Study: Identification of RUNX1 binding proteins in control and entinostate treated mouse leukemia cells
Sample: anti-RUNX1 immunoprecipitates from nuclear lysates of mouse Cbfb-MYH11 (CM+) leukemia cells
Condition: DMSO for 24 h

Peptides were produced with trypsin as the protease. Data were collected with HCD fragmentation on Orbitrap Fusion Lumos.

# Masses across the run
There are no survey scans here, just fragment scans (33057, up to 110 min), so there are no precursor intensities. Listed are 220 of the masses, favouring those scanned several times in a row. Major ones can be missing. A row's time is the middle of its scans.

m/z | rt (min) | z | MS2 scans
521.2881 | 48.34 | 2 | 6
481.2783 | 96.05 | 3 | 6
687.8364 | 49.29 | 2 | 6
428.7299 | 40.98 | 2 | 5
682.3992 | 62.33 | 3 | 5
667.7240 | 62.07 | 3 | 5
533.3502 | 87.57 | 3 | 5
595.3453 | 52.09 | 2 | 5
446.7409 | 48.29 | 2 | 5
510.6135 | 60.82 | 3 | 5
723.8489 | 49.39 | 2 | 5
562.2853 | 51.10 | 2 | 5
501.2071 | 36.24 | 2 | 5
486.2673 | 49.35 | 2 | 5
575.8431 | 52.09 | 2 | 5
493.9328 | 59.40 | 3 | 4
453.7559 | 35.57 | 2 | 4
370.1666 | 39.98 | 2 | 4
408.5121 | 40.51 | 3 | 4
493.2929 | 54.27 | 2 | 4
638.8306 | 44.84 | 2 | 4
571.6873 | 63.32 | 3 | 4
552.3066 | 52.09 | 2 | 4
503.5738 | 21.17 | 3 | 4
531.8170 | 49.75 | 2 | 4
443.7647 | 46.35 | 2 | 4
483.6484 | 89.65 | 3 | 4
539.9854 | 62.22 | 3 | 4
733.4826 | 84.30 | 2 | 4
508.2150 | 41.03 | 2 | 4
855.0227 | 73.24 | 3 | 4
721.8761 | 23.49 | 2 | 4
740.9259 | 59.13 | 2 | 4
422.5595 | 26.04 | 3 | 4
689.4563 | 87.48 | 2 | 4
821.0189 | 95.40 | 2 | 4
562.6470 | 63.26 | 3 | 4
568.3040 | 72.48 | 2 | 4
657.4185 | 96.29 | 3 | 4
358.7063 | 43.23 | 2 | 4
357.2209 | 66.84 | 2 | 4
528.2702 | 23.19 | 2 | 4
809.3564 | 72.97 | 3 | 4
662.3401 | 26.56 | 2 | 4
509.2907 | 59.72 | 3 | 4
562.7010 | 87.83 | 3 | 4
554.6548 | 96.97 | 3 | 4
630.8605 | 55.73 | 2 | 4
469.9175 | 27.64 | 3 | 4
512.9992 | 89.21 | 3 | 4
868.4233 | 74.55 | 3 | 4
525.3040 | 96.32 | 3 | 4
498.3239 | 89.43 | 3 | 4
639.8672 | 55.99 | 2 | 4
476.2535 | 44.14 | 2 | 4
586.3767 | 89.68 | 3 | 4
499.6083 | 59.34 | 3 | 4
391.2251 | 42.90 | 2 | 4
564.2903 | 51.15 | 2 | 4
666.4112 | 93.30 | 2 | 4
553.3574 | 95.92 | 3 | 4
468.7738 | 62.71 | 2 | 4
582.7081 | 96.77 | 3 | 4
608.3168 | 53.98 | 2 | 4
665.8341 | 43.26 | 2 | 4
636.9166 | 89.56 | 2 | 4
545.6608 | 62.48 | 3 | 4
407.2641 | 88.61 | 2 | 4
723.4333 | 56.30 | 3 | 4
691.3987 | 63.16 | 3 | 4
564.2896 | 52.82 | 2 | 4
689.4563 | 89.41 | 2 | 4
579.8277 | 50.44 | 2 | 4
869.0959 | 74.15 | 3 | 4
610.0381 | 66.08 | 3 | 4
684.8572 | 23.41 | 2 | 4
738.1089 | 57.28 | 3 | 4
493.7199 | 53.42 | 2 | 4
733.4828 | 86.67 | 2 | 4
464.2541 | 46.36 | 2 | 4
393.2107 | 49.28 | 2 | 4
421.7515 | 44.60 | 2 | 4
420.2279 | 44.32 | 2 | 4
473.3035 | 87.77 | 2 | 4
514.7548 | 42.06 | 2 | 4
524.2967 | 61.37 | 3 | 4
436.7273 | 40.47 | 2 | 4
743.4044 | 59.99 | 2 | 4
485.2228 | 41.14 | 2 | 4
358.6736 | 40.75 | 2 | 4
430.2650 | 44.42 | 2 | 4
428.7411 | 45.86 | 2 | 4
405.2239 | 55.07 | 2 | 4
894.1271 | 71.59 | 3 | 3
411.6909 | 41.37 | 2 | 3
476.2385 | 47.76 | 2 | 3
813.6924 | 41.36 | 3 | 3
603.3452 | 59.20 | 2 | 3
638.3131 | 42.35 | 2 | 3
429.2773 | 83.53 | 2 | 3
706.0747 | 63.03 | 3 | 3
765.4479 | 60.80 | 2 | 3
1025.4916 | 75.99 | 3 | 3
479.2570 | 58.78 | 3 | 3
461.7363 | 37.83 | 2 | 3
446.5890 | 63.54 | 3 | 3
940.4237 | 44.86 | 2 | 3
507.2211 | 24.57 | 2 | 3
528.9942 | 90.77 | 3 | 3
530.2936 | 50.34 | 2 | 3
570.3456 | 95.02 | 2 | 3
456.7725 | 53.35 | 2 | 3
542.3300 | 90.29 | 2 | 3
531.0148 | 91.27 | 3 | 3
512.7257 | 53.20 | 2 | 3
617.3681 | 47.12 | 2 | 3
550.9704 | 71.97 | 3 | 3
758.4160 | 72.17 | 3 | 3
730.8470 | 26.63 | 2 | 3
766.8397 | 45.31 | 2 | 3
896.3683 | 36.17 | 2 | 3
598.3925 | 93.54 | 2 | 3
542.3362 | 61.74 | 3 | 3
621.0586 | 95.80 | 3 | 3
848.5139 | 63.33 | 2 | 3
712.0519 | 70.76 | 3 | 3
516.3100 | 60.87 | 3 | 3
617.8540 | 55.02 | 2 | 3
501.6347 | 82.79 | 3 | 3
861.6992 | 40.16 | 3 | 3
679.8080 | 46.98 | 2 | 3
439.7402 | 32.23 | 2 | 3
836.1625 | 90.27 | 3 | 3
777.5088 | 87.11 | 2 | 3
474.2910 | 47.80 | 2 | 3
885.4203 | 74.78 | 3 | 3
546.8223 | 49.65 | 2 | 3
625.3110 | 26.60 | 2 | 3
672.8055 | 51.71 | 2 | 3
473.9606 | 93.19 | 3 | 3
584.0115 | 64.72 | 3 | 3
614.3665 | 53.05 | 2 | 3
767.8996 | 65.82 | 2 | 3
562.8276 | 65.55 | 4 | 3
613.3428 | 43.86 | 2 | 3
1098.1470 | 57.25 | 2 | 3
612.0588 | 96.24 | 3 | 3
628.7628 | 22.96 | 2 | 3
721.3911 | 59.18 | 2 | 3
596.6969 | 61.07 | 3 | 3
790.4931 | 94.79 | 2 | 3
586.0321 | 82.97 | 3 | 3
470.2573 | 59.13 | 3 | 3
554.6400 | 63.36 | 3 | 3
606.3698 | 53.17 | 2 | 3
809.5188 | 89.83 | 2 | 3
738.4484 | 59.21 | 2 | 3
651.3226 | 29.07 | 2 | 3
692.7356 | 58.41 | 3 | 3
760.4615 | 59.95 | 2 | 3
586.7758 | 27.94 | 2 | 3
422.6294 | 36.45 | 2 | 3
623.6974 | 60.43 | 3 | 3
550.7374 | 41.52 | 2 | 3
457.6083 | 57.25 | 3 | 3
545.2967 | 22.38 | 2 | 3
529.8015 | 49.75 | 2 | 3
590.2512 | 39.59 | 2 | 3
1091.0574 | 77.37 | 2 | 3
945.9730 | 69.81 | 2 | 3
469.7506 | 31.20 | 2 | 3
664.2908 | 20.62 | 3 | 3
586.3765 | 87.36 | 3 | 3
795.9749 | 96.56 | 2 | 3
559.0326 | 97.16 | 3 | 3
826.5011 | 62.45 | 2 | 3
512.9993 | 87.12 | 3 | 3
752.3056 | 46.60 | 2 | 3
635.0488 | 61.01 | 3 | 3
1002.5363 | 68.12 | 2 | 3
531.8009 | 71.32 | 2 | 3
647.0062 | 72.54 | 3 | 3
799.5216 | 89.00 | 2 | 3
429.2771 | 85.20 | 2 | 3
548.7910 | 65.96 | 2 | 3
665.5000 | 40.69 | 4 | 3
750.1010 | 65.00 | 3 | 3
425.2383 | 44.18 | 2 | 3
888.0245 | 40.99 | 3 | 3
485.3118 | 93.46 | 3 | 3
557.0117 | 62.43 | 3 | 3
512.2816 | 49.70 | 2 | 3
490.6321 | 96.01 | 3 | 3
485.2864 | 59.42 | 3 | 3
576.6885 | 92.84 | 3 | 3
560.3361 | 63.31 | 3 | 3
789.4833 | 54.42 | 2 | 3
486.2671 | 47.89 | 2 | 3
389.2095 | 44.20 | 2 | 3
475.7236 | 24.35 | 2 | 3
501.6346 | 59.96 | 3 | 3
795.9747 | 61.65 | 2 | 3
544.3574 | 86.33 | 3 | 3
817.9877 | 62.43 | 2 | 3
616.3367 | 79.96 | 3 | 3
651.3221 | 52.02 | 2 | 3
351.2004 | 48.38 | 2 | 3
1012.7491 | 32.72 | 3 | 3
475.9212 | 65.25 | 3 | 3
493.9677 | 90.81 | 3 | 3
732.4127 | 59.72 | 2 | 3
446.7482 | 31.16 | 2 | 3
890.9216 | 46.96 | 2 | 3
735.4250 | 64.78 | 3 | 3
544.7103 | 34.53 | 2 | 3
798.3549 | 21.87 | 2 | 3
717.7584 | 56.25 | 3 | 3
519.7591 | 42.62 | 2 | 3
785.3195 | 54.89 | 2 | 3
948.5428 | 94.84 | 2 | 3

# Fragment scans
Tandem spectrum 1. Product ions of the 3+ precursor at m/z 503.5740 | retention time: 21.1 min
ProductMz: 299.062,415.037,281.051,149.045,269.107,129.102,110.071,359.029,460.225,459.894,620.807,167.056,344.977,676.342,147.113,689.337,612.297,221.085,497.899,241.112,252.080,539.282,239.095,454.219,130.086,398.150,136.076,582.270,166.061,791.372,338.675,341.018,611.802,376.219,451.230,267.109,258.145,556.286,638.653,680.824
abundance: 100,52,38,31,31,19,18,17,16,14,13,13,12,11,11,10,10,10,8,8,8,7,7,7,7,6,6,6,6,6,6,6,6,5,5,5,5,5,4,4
Peak annotations: y1 147.11 | y3 376.22 | y4 539.28 | y5 676.34 | y5^2 338.68 | y9^2 556.29 | y10^2 620.81 | y11^2 689.34 | y11^3 459.89 | b2 269.11 | b3 398.15 | b5 582.27 | y1-H2O 129.10 | y1-NH3 130.09 | y2-NH3 258.15 | y10-H2O^2 611.80 | y10-NH3^2 612.30 | y11-NH3^2 680.82 | a2 241.11 | prec-NH3^3 497.90 | int(HEAL) 451.23 | imm H 110.07 | imm Y 136.08 | y11^3 iso1 460.23
Possible identities: {"MHEALHNHYTQK": 0.99}

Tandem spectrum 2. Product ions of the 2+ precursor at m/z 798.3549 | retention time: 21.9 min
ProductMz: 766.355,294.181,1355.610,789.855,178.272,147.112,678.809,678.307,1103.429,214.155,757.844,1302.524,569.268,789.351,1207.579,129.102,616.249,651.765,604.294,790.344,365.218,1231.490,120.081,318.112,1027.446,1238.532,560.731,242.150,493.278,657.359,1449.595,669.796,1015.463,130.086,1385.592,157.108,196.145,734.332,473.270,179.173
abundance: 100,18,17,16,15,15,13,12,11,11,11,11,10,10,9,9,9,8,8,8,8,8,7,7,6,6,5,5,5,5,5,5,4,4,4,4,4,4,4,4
Peak annotations: y1 147.11 | y2 294.18 | y3 365.22 | y4 493.28 | y8 1027.45 | b5 569.27 | b9 1103.43 | b10 1231.49 | b10^2 616.25 | b11 1302.52 | b11^2 651.77 | b12 1449.60 | y1-H2O 129.10 | y1-NH3 130.09 | y6-NH3 734.33 | b11-CH4SO 1238.53 | b12-CH4SO 1385.59 | prec-CH4SO^2 766.36 | prec-H2O^2 789.35 | imm F 120.08 | prec-H2O^2 iso1 789.86
Possible identities: {"RPAEDM(+15.99)EEEQAFK": 0.90}
Source protein: Heterogeneous nuclear ribonucleoprotein K (Hnrnpk, P61979)

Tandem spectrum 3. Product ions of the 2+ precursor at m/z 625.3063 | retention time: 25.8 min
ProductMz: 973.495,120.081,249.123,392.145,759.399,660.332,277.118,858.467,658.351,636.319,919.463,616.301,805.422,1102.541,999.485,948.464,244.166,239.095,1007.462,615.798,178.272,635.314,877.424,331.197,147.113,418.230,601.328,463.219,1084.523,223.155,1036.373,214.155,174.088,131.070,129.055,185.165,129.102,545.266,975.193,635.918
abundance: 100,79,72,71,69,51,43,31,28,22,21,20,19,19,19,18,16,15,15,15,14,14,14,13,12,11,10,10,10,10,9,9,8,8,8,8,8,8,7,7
Peak annotations: y1 147.11 | y2 244.17 | y3 331.20 | y4 418.23 | y6 660.33 | y7 759.40 | y8 858.47 | y9 973.50 | y10 1102.54 | b2 277.12 | b3 392.15 | y1-H2O 129.10 | y10-H2O 1084.52 | a2 249.12 | prec-H2O^2 616.30 | imm F 120.08
Possible identities: {"FEDVVNQSSPK": 0.99}
Source protein: Nucleolysin TIAR (Tial1, P70318)

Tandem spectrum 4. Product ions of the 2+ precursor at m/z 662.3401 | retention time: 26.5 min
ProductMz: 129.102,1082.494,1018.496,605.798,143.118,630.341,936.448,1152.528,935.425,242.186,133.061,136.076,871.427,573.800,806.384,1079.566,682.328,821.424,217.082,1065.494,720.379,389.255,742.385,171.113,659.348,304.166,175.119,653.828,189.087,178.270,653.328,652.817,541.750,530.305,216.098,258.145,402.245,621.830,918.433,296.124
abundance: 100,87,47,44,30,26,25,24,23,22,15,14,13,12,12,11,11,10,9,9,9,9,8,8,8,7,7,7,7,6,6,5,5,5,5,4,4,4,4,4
Peak annotations: y1 175.12 | y3 402.25 | y4 530.31 | y5 659.35 | y6 806.38 | y7 935.43 | y8 1082.49 | y8^2 541.75 | y9^2 605.80 | b2 242.19 | b3 389.26 | y6-CH4SO 742.39 | y7-CH4SO 871.43 | y8-CH4SO 1018.50 | y9-CH4SO^2 573.80 | prec-CH4SO^2 630.34 | prec-H2O^2 653.33 | prec-NH3^2 653.83
Possible identities: {"IKFEM(+15.99)EQNLR": 0.99}
Source protein: Keratin, type I cytoskeletal 9 (KRT9, P35527, Homo sapiens) (or a close relative), a common contaminant

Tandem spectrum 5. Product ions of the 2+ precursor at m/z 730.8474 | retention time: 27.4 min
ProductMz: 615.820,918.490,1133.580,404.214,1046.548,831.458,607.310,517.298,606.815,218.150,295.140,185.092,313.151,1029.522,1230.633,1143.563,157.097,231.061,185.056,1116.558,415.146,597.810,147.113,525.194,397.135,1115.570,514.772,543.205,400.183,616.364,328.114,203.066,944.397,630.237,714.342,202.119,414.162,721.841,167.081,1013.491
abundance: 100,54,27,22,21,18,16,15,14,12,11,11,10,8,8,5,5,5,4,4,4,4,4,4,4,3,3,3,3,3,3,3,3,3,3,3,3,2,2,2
Peak annotations: y1 147.11 | y2 218.15 | y4 404.21 | y5 517.30 | y6 616.36 | y8 831.46 | y9 918.49 | y10 1046.55 | y11 1133.58 | y12 1230.63 | y12^2 615.82 | b2 231.06 | b3 328.11 | b4 415.15 | b5 543.21 | b6 630.24 | b9 944.40 | y10-NH3 1029.52 | y10-H2O^2 514.77 | y11-H2O 1115.57 | y11-NH3 1116.56 | y12-H2O^2 606.82 | y12-NH3^2 607.31 | b4-H2O 397.14 | b5-H2O 525.19 | a2 203.07 | prec-H2O^2 721.84 | int(PS-CO) 157.10 | int(PS-H2O) 167.08 | int(PS) 185.09 | int(PSQ-H2O) 295.14 | int(PSQ) 313.15 | int(PSQS) 400.18
Possible identities: {"DDPSQSTNVLGEAK": 0.99}
Source protein: Immunoglobulin G-binding protein A (spa, P38507, Staphylococcus aureus), a common contaminant

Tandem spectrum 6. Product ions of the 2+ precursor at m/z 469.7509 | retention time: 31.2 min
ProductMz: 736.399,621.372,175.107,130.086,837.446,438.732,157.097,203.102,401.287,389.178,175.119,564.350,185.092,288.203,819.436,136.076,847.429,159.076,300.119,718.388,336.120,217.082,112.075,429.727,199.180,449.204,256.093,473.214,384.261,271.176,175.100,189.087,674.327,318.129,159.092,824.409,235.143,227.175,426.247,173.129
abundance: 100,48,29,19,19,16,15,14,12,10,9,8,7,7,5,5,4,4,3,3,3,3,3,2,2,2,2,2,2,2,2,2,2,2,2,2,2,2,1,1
Peak annotations: y1 175.12 | y2 288.20 | y3 401.29 | y4 564.35 | y5 621.37 | y6 736.40 | y7 837.45 | b2 203.10 | b3 318.13 | y2-NH3 271.18 | y3-NH3 384.26 | y6-H2O 718.39 | y7-H2O 819.44 | b2-H2O 185.09 | b3-H2O 300.12 | a2 175.11 | int(TD-CO) 189.09 | int(LL-CO) 199.18 | int(TD) 217.08 | int(LL) 227.18 | int(DGY) 336.12 | int(DGYL) 449.20 | imm Y 136.08
Possible identities: {"TTDGYLLR": 0.99}
Source protein: Small ribosomal subunit protein eS1 (Rps3a, P97351)

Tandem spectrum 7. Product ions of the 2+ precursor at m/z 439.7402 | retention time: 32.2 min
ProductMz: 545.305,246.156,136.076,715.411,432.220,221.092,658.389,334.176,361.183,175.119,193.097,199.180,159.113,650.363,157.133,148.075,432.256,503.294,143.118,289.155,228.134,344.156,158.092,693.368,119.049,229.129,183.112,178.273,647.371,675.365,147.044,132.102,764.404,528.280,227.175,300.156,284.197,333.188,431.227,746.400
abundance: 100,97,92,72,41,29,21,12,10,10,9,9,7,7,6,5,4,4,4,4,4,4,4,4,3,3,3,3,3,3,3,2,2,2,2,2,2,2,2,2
Peak annotations: y1 175.12 | y2 246.16 | y3 361.18 | y4 432.22 | y5 545.31 | y6 658.39 | y7 715.41 | b2 221.09 | b3 334.18 | y1-NH3 158.09 | y2-NH3 229.13 | y3-NH3 344.16 | y5-NH3 528.28 | a2 193.10 | prec-NH3^2 431.23 | int(IL-CO) 199.18 | int(IL) 227.18 | int(GIL) 284.20 | int(LAD) 300.16 | imm Y 136.08
Possible identities: {"YGILADAR": 0.99}
Source protein: Fermitin family homolog 3 (Fermt3, Q8K1B8)

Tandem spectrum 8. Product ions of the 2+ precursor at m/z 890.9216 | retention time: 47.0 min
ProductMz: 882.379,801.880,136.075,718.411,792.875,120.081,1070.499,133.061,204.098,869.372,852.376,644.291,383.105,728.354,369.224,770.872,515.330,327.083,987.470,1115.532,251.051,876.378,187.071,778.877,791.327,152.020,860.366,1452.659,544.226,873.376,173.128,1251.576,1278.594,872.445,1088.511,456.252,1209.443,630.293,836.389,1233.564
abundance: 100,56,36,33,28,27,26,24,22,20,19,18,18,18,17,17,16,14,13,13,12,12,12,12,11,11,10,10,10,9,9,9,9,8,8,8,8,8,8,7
Peak annotations: y3 369.22 | y4 456.25 | y8 872.45 | y9 987.47 | y10 1115.53 | y11 1278.59 | y13 1452.66 | a2 173.13 | imm Y 136.08
Possible identities: {"LSQSSYQDSESLSPPR": 0.90}
Source protein: Lamina-associated polypeptide 2, isoforms alpha/zeta (Tmpo, Q61033)

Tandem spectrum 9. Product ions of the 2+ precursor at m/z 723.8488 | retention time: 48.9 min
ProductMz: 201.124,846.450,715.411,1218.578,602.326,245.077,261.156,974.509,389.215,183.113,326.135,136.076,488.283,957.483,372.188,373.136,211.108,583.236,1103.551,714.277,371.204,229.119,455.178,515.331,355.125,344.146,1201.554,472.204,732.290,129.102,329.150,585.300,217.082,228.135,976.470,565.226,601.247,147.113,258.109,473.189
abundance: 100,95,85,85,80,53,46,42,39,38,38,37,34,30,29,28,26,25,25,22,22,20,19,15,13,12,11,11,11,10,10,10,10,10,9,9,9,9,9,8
Peak annotations: y1 147.11 | y2 261.16 | y3 389.22 | y4 488.28 | y5 602.33 | y6 715.41 | y7 846.45 | y8 974.51 | y9 1103.55 | y10 1218.58 | b2 229.12 | b3 344.15 | b4 473.19 | b5 601.25 | b6 732.29 | y1-H2O 129.10 | y3-H2O 371.20 | y3-NH3 372.19 | y5-NH3 585.30 | y8-NH3 957.48 | y10-NH3 1201.55 | b2-H2O 211.11 | b3-H2O 326.14 | b4-H2O 455.18 | b5-H2O 583.24 | b6-H2O 714.28 | a2 201.12 | int(DE-CO) 217.08 | int(LN) 228.14 | int(DE) 245.08 | int(EQ) 258.11 | int(DEQ-H2O) 355.13 | int(DEQ) 373.14 | int(VDEQ) 472.20
Possible identities: {"EVDEQMLNVQNK": 0.99}
Source protein: Tubulin beta-4B chain (Tubb4b, P68372) (or a close relative)

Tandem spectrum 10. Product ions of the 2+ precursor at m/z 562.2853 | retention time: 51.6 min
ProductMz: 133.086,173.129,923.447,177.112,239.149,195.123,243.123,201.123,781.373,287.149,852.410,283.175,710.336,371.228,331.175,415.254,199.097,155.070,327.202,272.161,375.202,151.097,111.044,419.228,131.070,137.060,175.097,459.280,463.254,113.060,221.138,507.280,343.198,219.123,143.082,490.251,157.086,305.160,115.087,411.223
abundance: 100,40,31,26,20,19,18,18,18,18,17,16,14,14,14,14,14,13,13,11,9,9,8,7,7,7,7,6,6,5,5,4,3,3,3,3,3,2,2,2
Peak annotations: y4 490.25 | y6 710.34 | y7 781.37 | y8 852.41 | y9 923.45 | b2 201.12 | b3 272.16 | b4 343.20 | a2 173.13 | int(LAAA) 327.20
Possible identities: {"SLAAAGYDVEK": 0.99}
Source protein: Histone H1.1 (H1-1, P43275)

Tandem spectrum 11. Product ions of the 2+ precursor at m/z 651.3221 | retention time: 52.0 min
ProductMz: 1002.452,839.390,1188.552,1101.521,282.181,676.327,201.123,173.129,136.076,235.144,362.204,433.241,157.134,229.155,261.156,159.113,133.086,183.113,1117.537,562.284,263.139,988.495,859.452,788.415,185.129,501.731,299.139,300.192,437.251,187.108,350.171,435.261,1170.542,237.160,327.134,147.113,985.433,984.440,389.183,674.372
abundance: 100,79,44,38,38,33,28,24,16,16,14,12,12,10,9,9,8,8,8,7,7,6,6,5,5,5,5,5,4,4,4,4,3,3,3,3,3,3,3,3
Peak annotations: y1 147.11 | y3 261.16 | y4 362.20 | y5 433.24 | y6 562.28 | y7 676.33 | y8 839.39 | y9 1002.45 | y9^2 501.73 | y10 1101.52 | y11 1188.55 | b2 201.12 | b3 300.19 | y2-NH3 187.11 | y9-H2O 984.44 | y9-NH3 985.43 | y11-H2O 1170.54 | b2-H2O 183.11 | b3-H2O 282.18 | a2 173.13 | int(VY-CO) 235.14 | int(VY) 263.14 | int(YY-CO) 299.14 | int(YY) 327.13 | int(SVY) 350.17 | imm Y 136.08
Possible identities: {"ISVYYNEATGGK": 0.99}
Source protein: Tubulin beta-5 chain (Tubb5, P99024)

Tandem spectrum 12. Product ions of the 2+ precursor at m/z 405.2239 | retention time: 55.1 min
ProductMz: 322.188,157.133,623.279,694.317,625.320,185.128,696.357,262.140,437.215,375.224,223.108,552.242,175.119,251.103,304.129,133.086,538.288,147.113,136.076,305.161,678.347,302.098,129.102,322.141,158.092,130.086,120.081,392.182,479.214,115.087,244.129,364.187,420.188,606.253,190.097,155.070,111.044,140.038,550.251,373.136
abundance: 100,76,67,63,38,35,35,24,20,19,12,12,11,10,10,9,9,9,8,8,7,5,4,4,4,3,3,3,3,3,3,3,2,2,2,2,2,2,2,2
Peak annotations: y1 147.11 | y2 262.14 | y3 375.22 | y4 538.29 | y5 625.32 | y6 696.36 | b2 185.13 | y1-H2O 129.10 | y1-NH3 130.09 | y2-H2O 244.13 | y6-H2O 678.35 | a2 157.13 | int(SY-CO) 223.11 | int(SY) 251.10 | int(ASY-H2O) 304.13 | int(ASY) 322.14 | int(SYL) 364.19 | int(YLD) 392.18 | int(SYLD) 479.21 | imm Y 136.08
Possible identities: {"LASYLDK": 0.99}
Source protein: Keratin, type I cytoskeletal 10 (KRT10, P13645, Homo sapiens) (or a close relative), a common contaminant
Apparently also in the isolation window: LAADDFR (2+), giving y1 175.12 | y2 322.19 | y3 437.22 | y4 552.24 | y5 623.28 | y6 694.32

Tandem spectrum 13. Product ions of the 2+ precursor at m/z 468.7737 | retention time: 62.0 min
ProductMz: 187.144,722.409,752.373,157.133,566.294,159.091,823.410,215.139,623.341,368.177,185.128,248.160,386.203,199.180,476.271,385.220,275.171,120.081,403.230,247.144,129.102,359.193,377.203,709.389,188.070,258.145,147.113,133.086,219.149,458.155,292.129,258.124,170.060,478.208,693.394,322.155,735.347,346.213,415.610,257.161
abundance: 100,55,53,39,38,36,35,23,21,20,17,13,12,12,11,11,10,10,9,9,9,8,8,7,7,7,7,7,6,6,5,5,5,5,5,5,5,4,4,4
Peak annotations: y1 147.11 | y2 248.16 | y3 377.20 | y4 476.27 | y5 623.34 | y6 722.41 | b2 215.14 | y1-H2O 129.10 | y3-H2O 359.19 | a2 187.14 | int(VFV) 346.21 | imm F 120.08
Possible identities: {"TIVFVETK": 0.50, "TLVFVETK": 0.50}
Source protein: Probable ATP-dependent RNA helicase DDX5 (Ddx5, Q61656) (or a close relative)

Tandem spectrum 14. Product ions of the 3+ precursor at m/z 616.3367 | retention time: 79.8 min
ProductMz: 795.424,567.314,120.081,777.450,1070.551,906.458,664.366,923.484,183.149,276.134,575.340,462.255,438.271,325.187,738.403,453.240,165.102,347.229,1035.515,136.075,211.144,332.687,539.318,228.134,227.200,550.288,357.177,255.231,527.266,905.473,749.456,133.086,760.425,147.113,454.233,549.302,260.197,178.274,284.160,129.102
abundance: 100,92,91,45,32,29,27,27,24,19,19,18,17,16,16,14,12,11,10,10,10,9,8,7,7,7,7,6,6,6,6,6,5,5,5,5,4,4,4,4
Peak annotations: y1 147.11 | y2 260.20 | y3 347.23 | y4 462.26 | y5 575.34 | y6 738.40 | y7 795.42 | y8 923.48 | y9 1070.55 | b2 211.14 | b3 325.19 | b4 438.27 | b5 567.31 | b6 664.37 | b7 777.45 | y1-H2O 129.10 | y8-H2O 905.47 | y8-NH3 906.46 | y8-H2O^2 453.24 | y9-NH3^2 527.27 | b5-H2O 549.30 | b5-NH3 550.29 | b7-NH3 760.43 | a2 183.15 | a5 539.32 | a7 749.46 | int(IN) 228.13 | int(FQ) 276.13 | int(NLE) 357.18 | int(NLEP) 454.23 | imm F 120.08 | imm Y 136.08
Possible identities: {"PINLEPIFQGYIDSLK": 0.99}
Source protein: Keratin, type II cytoskeletal 2 epidermal (KRT2, P35908, Homo sapiens) (or a close relative), a common contaminant

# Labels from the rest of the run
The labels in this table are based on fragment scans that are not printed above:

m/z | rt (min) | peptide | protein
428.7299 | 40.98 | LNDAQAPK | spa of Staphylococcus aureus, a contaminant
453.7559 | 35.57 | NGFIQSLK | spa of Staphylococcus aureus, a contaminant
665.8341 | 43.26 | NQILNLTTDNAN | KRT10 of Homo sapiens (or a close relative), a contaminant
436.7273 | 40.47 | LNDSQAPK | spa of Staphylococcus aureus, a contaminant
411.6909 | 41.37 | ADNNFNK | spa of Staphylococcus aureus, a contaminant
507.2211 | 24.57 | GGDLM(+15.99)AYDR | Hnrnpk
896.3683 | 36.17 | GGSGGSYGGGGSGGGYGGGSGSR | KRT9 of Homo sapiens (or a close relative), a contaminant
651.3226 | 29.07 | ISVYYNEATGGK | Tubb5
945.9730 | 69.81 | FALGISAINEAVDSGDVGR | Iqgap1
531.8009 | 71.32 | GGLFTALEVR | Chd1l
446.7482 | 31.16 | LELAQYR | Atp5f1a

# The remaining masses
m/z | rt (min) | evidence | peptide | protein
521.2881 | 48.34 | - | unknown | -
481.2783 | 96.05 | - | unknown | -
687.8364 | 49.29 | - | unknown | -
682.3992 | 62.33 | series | likely an ethoxylated polymer, one of a series with steps of C2H4O | -
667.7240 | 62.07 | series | likely an ethoxylated polymer, one of a series with steps of C2H4O | -
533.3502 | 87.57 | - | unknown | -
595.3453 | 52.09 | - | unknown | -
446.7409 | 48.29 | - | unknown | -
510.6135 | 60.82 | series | likely an ethoxylated polymer, one of a series with steps of C2H4O | -
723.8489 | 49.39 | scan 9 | EVDEQMLNVQNK | Tubb4b (or a close relative)
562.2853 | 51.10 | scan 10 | SLAAAGYDVEK | H1-1
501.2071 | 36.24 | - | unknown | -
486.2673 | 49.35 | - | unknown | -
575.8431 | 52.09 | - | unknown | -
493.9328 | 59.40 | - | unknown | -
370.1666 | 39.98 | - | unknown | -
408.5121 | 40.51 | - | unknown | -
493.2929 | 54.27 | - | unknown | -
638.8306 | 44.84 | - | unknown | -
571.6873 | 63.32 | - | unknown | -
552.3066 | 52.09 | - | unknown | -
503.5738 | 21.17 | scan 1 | MHEALHNHYTQK | -
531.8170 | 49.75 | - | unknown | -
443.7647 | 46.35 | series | likely an ethoxylated polymer, one of a series with steps of C2H4O | -
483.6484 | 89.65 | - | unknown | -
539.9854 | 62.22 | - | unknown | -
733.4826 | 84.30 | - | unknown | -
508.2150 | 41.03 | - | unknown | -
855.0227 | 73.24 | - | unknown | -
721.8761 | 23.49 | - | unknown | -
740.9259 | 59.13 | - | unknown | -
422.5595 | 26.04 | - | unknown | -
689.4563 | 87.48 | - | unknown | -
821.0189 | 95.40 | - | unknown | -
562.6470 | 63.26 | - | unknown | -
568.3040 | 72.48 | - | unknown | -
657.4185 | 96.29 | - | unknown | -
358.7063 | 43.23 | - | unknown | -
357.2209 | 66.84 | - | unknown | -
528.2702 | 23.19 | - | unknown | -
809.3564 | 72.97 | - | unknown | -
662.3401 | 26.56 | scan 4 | IKFEM(+15.99)EQNLR | KRT9 of Homo sapiens (or a close relative), a contaminant
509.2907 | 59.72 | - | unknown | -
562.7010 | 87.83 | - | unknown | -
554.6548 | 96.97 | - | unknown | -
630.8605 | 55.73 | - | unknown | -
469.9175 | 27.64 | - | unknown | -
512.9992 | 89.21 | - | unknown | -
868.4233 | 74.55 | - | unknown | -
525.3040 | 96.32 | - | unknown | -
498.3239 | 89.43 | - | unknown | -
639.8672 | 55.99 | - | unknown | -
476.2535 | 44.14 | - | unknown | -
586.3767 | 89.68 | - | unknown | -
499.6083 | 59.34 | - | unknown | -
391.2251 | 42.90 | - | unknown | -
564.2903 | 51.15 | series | likely an ethoxylated polymer, one of a series with steps of C2H4O | -
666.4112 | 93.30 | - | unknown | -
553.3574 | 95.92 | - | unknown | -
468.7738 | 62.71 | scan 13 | TIVFVETK (I or L uncertain) | Ddx5 (or a close relative)
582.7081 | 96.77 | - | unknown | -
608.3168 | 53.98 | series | likely an ethoxylated polymer, one of a series with steps of C2H4O | -
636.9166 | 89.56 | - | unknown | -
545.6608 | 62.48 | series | likely an ethoxylated polymer, one of a series with steps of C2H4O | -
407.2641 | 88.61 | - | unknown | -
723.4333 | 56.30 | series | likely an ethoxylated polymer, one of a series with steps of C2H4O | -
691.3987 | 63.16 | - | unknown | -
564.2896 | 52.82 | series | likely an ethoxylated polymer, one of a series with steps of C2H4O | -
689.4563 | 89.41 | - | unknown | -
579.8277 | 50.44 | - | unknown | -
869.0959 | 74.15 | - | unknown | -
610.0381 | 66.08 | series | likely an ethoxylated polymer, one of a series with steps of C2H4O | -
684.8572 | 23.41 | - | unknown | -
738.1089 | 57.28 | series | likely an ethoxylated polymer, one of a series with steps of C2H4O | -
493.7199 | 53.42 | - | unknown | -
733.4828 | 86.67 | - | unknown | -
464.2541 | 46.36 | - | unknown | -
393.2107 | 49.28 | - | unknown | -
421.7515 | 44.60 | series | likely an ethoxylated polymer, one of a series with steps of C2H4O | -
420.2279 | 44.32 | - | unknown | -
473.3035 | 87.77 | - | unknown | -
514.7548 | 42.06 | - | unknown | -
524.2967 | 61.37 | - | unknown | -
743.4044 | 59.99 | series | likely an ethoxylated polymer, one of a series with steps of C2H4O | -
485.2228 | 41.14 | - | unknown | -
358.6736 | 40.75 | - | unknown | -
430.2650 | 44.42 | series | likely an ethoxylated polymer, one of a series with steps of C2H4O | -
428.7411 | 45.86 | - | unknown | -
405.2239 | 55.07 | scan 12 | LASYLDK | KRT10 of Homo sapiens (or a close relative), a contaminant
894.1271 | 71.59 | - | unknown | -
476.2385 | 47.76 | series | likely an ethoxylated polymer, one of a series with steps of C2H4O | -
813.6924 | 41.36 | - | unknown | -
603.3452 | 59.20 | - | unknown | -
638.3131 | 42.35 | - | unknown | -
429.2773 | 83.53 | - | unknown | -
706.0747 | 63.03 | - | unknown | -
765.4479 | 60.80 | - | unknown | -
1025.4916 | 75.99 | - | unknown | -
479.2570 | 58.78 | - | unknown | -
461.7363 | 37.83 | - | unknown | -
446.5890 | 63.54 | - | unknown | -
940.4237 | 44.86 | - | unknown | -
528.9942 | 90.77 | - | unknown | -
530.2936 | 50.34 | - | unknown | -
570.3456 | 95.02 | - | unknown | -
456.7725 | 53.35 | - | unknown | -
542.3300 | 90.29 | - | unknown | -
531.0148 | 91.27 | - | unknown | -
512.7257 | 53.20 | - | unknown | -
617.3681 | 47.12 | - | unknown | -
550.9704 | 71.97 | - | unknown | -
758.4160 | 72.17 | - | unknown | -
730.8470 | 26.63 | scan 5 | DDPSQSTNVLGEAK | spa of Staphylococcus aureus, a contaminant
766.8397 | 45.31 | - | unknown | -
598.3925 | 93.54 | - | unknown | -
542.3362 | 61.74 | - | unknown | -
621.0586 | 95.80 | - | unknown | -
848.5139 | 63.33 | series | likely an ethoxylated polymer, one of a series with steps of C2H4O | -
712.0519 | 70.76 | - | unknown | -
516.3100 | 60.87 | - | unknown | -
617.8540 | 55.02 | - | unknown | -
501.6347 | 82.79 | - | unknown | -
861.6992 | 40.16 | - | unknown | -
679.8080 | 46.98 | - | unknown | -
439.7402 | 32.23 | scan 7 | YGILADAR | Fermt3
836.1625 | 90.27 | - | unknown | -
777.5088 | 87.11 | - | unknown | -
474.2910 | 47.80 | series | likely an ethoxylated polymer, one of a series with steps of C2H4O | -
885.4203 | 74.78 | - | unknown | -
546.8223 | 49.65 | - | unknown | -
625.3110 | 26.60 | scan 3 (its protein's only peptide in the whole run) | FEDVVNQSSPK | Tial1 (rests on one peptide)
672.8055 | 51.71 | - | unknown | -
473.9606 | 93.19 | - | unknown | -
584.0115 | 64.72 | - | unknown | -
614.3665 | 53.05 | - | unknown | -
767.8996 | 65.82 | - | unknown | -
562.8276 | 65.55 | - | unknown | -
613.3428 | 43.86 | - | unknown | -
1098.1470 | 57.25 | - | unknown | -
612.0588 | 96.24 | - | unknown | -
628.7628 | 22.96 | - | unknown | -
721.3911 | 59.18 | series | likely an ethoxylated polymer, one of a series with steps of C2H4O | -
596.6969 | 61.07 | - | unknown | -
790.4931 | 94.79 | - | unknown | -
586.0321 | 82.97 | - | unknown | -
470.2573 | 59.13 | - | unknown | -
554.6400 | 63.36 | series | likely an ethoxylated polymer, one of a series with steps of C2H4O | -
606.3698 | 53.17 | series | likely an ethoxylated polymer, one of a series with steps of C2H4O | -
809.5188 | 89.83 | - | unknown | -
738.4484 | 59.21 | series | likely an ethoxylated polymer, one of a series with steps of C2H4O | -
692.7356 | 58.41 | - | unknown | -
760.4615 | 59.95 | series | likely an ethoxylated polymer, one of a series with steps of C2H4O | -
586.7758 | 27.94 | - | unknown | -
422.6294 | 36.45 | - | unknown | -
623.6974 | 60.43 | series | likely an ethoxylated polymer, one of a series with steps of C2H4O | -
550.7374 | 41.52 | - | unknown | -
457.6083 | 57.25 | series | likely an ethoxylated polymer, one of a series with steps of C2H4O | -
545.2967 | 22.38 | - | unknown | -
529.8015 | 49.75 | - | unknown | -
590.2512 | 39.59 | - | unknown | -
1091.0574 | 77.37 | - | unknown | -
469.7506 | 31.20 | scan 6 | TTDGYLLR | Rps3a
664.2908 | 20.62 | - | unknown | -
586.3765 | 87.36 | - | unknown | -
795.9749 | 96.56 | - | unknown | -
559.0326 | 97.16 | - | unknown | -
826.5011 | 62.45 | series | likely an ethoxylated polymer, one of a series with steps of C2H4O | -
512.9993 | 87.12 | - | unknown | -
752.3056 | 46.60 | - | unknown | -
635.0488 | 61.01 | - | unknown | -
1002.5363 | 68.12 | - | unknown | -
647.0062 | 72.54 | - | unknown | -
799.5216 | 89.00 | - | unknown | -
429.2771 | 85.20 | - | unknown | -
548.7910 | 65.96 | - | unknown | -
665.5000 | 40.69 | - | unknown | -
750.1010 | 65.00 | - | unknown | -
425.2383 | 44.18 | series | likely an ethoxylated polymer, one of a series with steps of C2H4O | -
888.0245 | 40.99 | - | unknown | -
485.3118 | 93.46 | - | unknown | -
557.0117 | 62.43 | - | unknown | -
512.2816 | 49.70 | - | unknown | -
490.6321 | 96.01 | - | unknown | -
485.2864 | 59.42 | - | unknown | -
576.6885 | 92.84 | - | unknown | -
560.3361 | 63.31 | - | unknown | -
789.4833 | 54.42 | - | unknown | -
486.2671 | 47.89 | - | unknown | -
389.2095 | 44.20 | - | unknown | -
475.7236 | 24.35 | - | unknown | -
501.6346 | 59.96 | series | likely an ethoxylated polymer, one of a series with steps of C2H4O | -
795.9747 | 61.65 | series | likely an ethoxylated polymer, one of a series with steps of C2H4O | -
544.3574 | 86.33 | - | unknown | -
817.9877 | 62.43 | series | likely an ethoxylated polymer, one of a series with steps of C2H4O | -
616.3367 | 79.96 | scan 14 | PINLEPIFQGYIDSLK | KRT2 of Homo sapiens (or a close relative), a contaminant
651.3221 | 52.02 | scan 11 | ISVYYNEATGGK | Tubb5
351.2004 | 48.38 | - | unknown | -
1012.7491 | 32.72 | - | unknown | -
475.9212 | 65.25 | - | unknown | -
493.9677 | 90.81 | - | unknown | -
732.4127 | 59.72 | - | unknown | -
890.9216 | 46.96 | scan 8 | LSQSSYQDSESLSPPR | Tmpo
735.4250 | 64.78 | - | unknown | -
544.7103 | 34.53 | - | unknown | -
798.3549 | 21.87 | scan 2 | RPAEDM(+15.99)EEEQAFK | Hnrnpk
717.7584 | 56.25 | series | likely an ethoxylated polymer, one of a series with steps of C2H4O | -
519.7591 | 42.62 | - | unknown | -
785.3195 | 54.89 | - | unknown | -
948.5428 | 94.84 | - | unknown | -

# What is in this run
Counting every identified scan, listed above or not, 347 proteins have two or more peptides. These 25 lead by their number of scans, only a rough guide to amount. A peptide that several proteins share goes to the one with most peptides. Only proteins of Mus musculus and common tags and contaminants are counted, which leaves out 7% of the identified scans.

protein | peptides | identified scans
Keratin, type I cytoskeletal 10 (KRT10, P13645, Homo sapiens), a common contaminant | 45 | 132
Keratin, type II cytoskeletal 1 (KRT1, P04264, Homo sapiens), a common contaminant | 56 | 115
Immunoglobulin G-binding protein A (spa, P38507, Staphylococcus aureus), a common contaminant | 37 | 97
Keratin, type I cytoskeletal 9 (KRT9, P35527, Homo sapiens), a common contaminant | 37 | 92
Keratin, type II cytoskeletal 2 epidermal (KRT2, P35908, Homo sapiens), a common contaminant | 38 | 78
Trypsin (P00761, Sus scrofa), a common contaminant | 24 | 76
Myb-binding protein 1A (Mybbp1a, Q7TPV4) | 36 | 67
Probable ATP-dependent RNA helicase DDX5 (Ddx5, Q61656) | 31 | 50
Heterogeneous nuclear ribonucleoprotein K (Hnrnpk, P61979) | 22 | 49
Eukaryotic initiation factor 4A-I (Eif4a1, P60843) | 26 | 45
DNA topoisomerase 2-alpha (Top2a, Q01320) | 31 | 41
Fermitin family homolog 3 (Fermt3, Q8K1B8) | 25 | 41
Tubulin alpha-1B chain (Tuba1b, P05213) (or a close relative) | 23 | 34
Nucleolar RNA helicase 2 (Ddx21, Q9JIK5) | 22 | 30
Tubulin beta-4B chain (Tubb4b, P68372) | 20 | 29
Elongation factor 1-alpha 1 (Eef1a1, P10126) | 16 | 28
Sister chromatid cohesion protein PDS5 homolog A (Pds5a, Q6A026) | 22 | 27
Heat shock protein HSP 90-beta (Hsp90ab1, P11499) | 18 | 27
Histone H1.3 (H1-3, P43277) | 12 | 27
Histone H2B type 1-C/E/G (H2bc4, Q6ZWY9) (or a close relative) | 11 | 26
Cytoplasmic dynein 1 heavy chain 1 (Dync1h1, Q9JHU4) | 24 | 25
ATP-dependent RNA helicase DDX3X (Ddx3x, Q62167) | 20 | 25
Actin, cytoplasmic 2 (Actg1, P63260) (or a close relative) | 15 | 25
Keratin, type II cytoskeletal 5 (KRT5, P13647, Homo sapiens), a common contaminant | 13 | 25
Poly(rC)-binding protein 1 (Pcbp1, P60335) | 11 | 23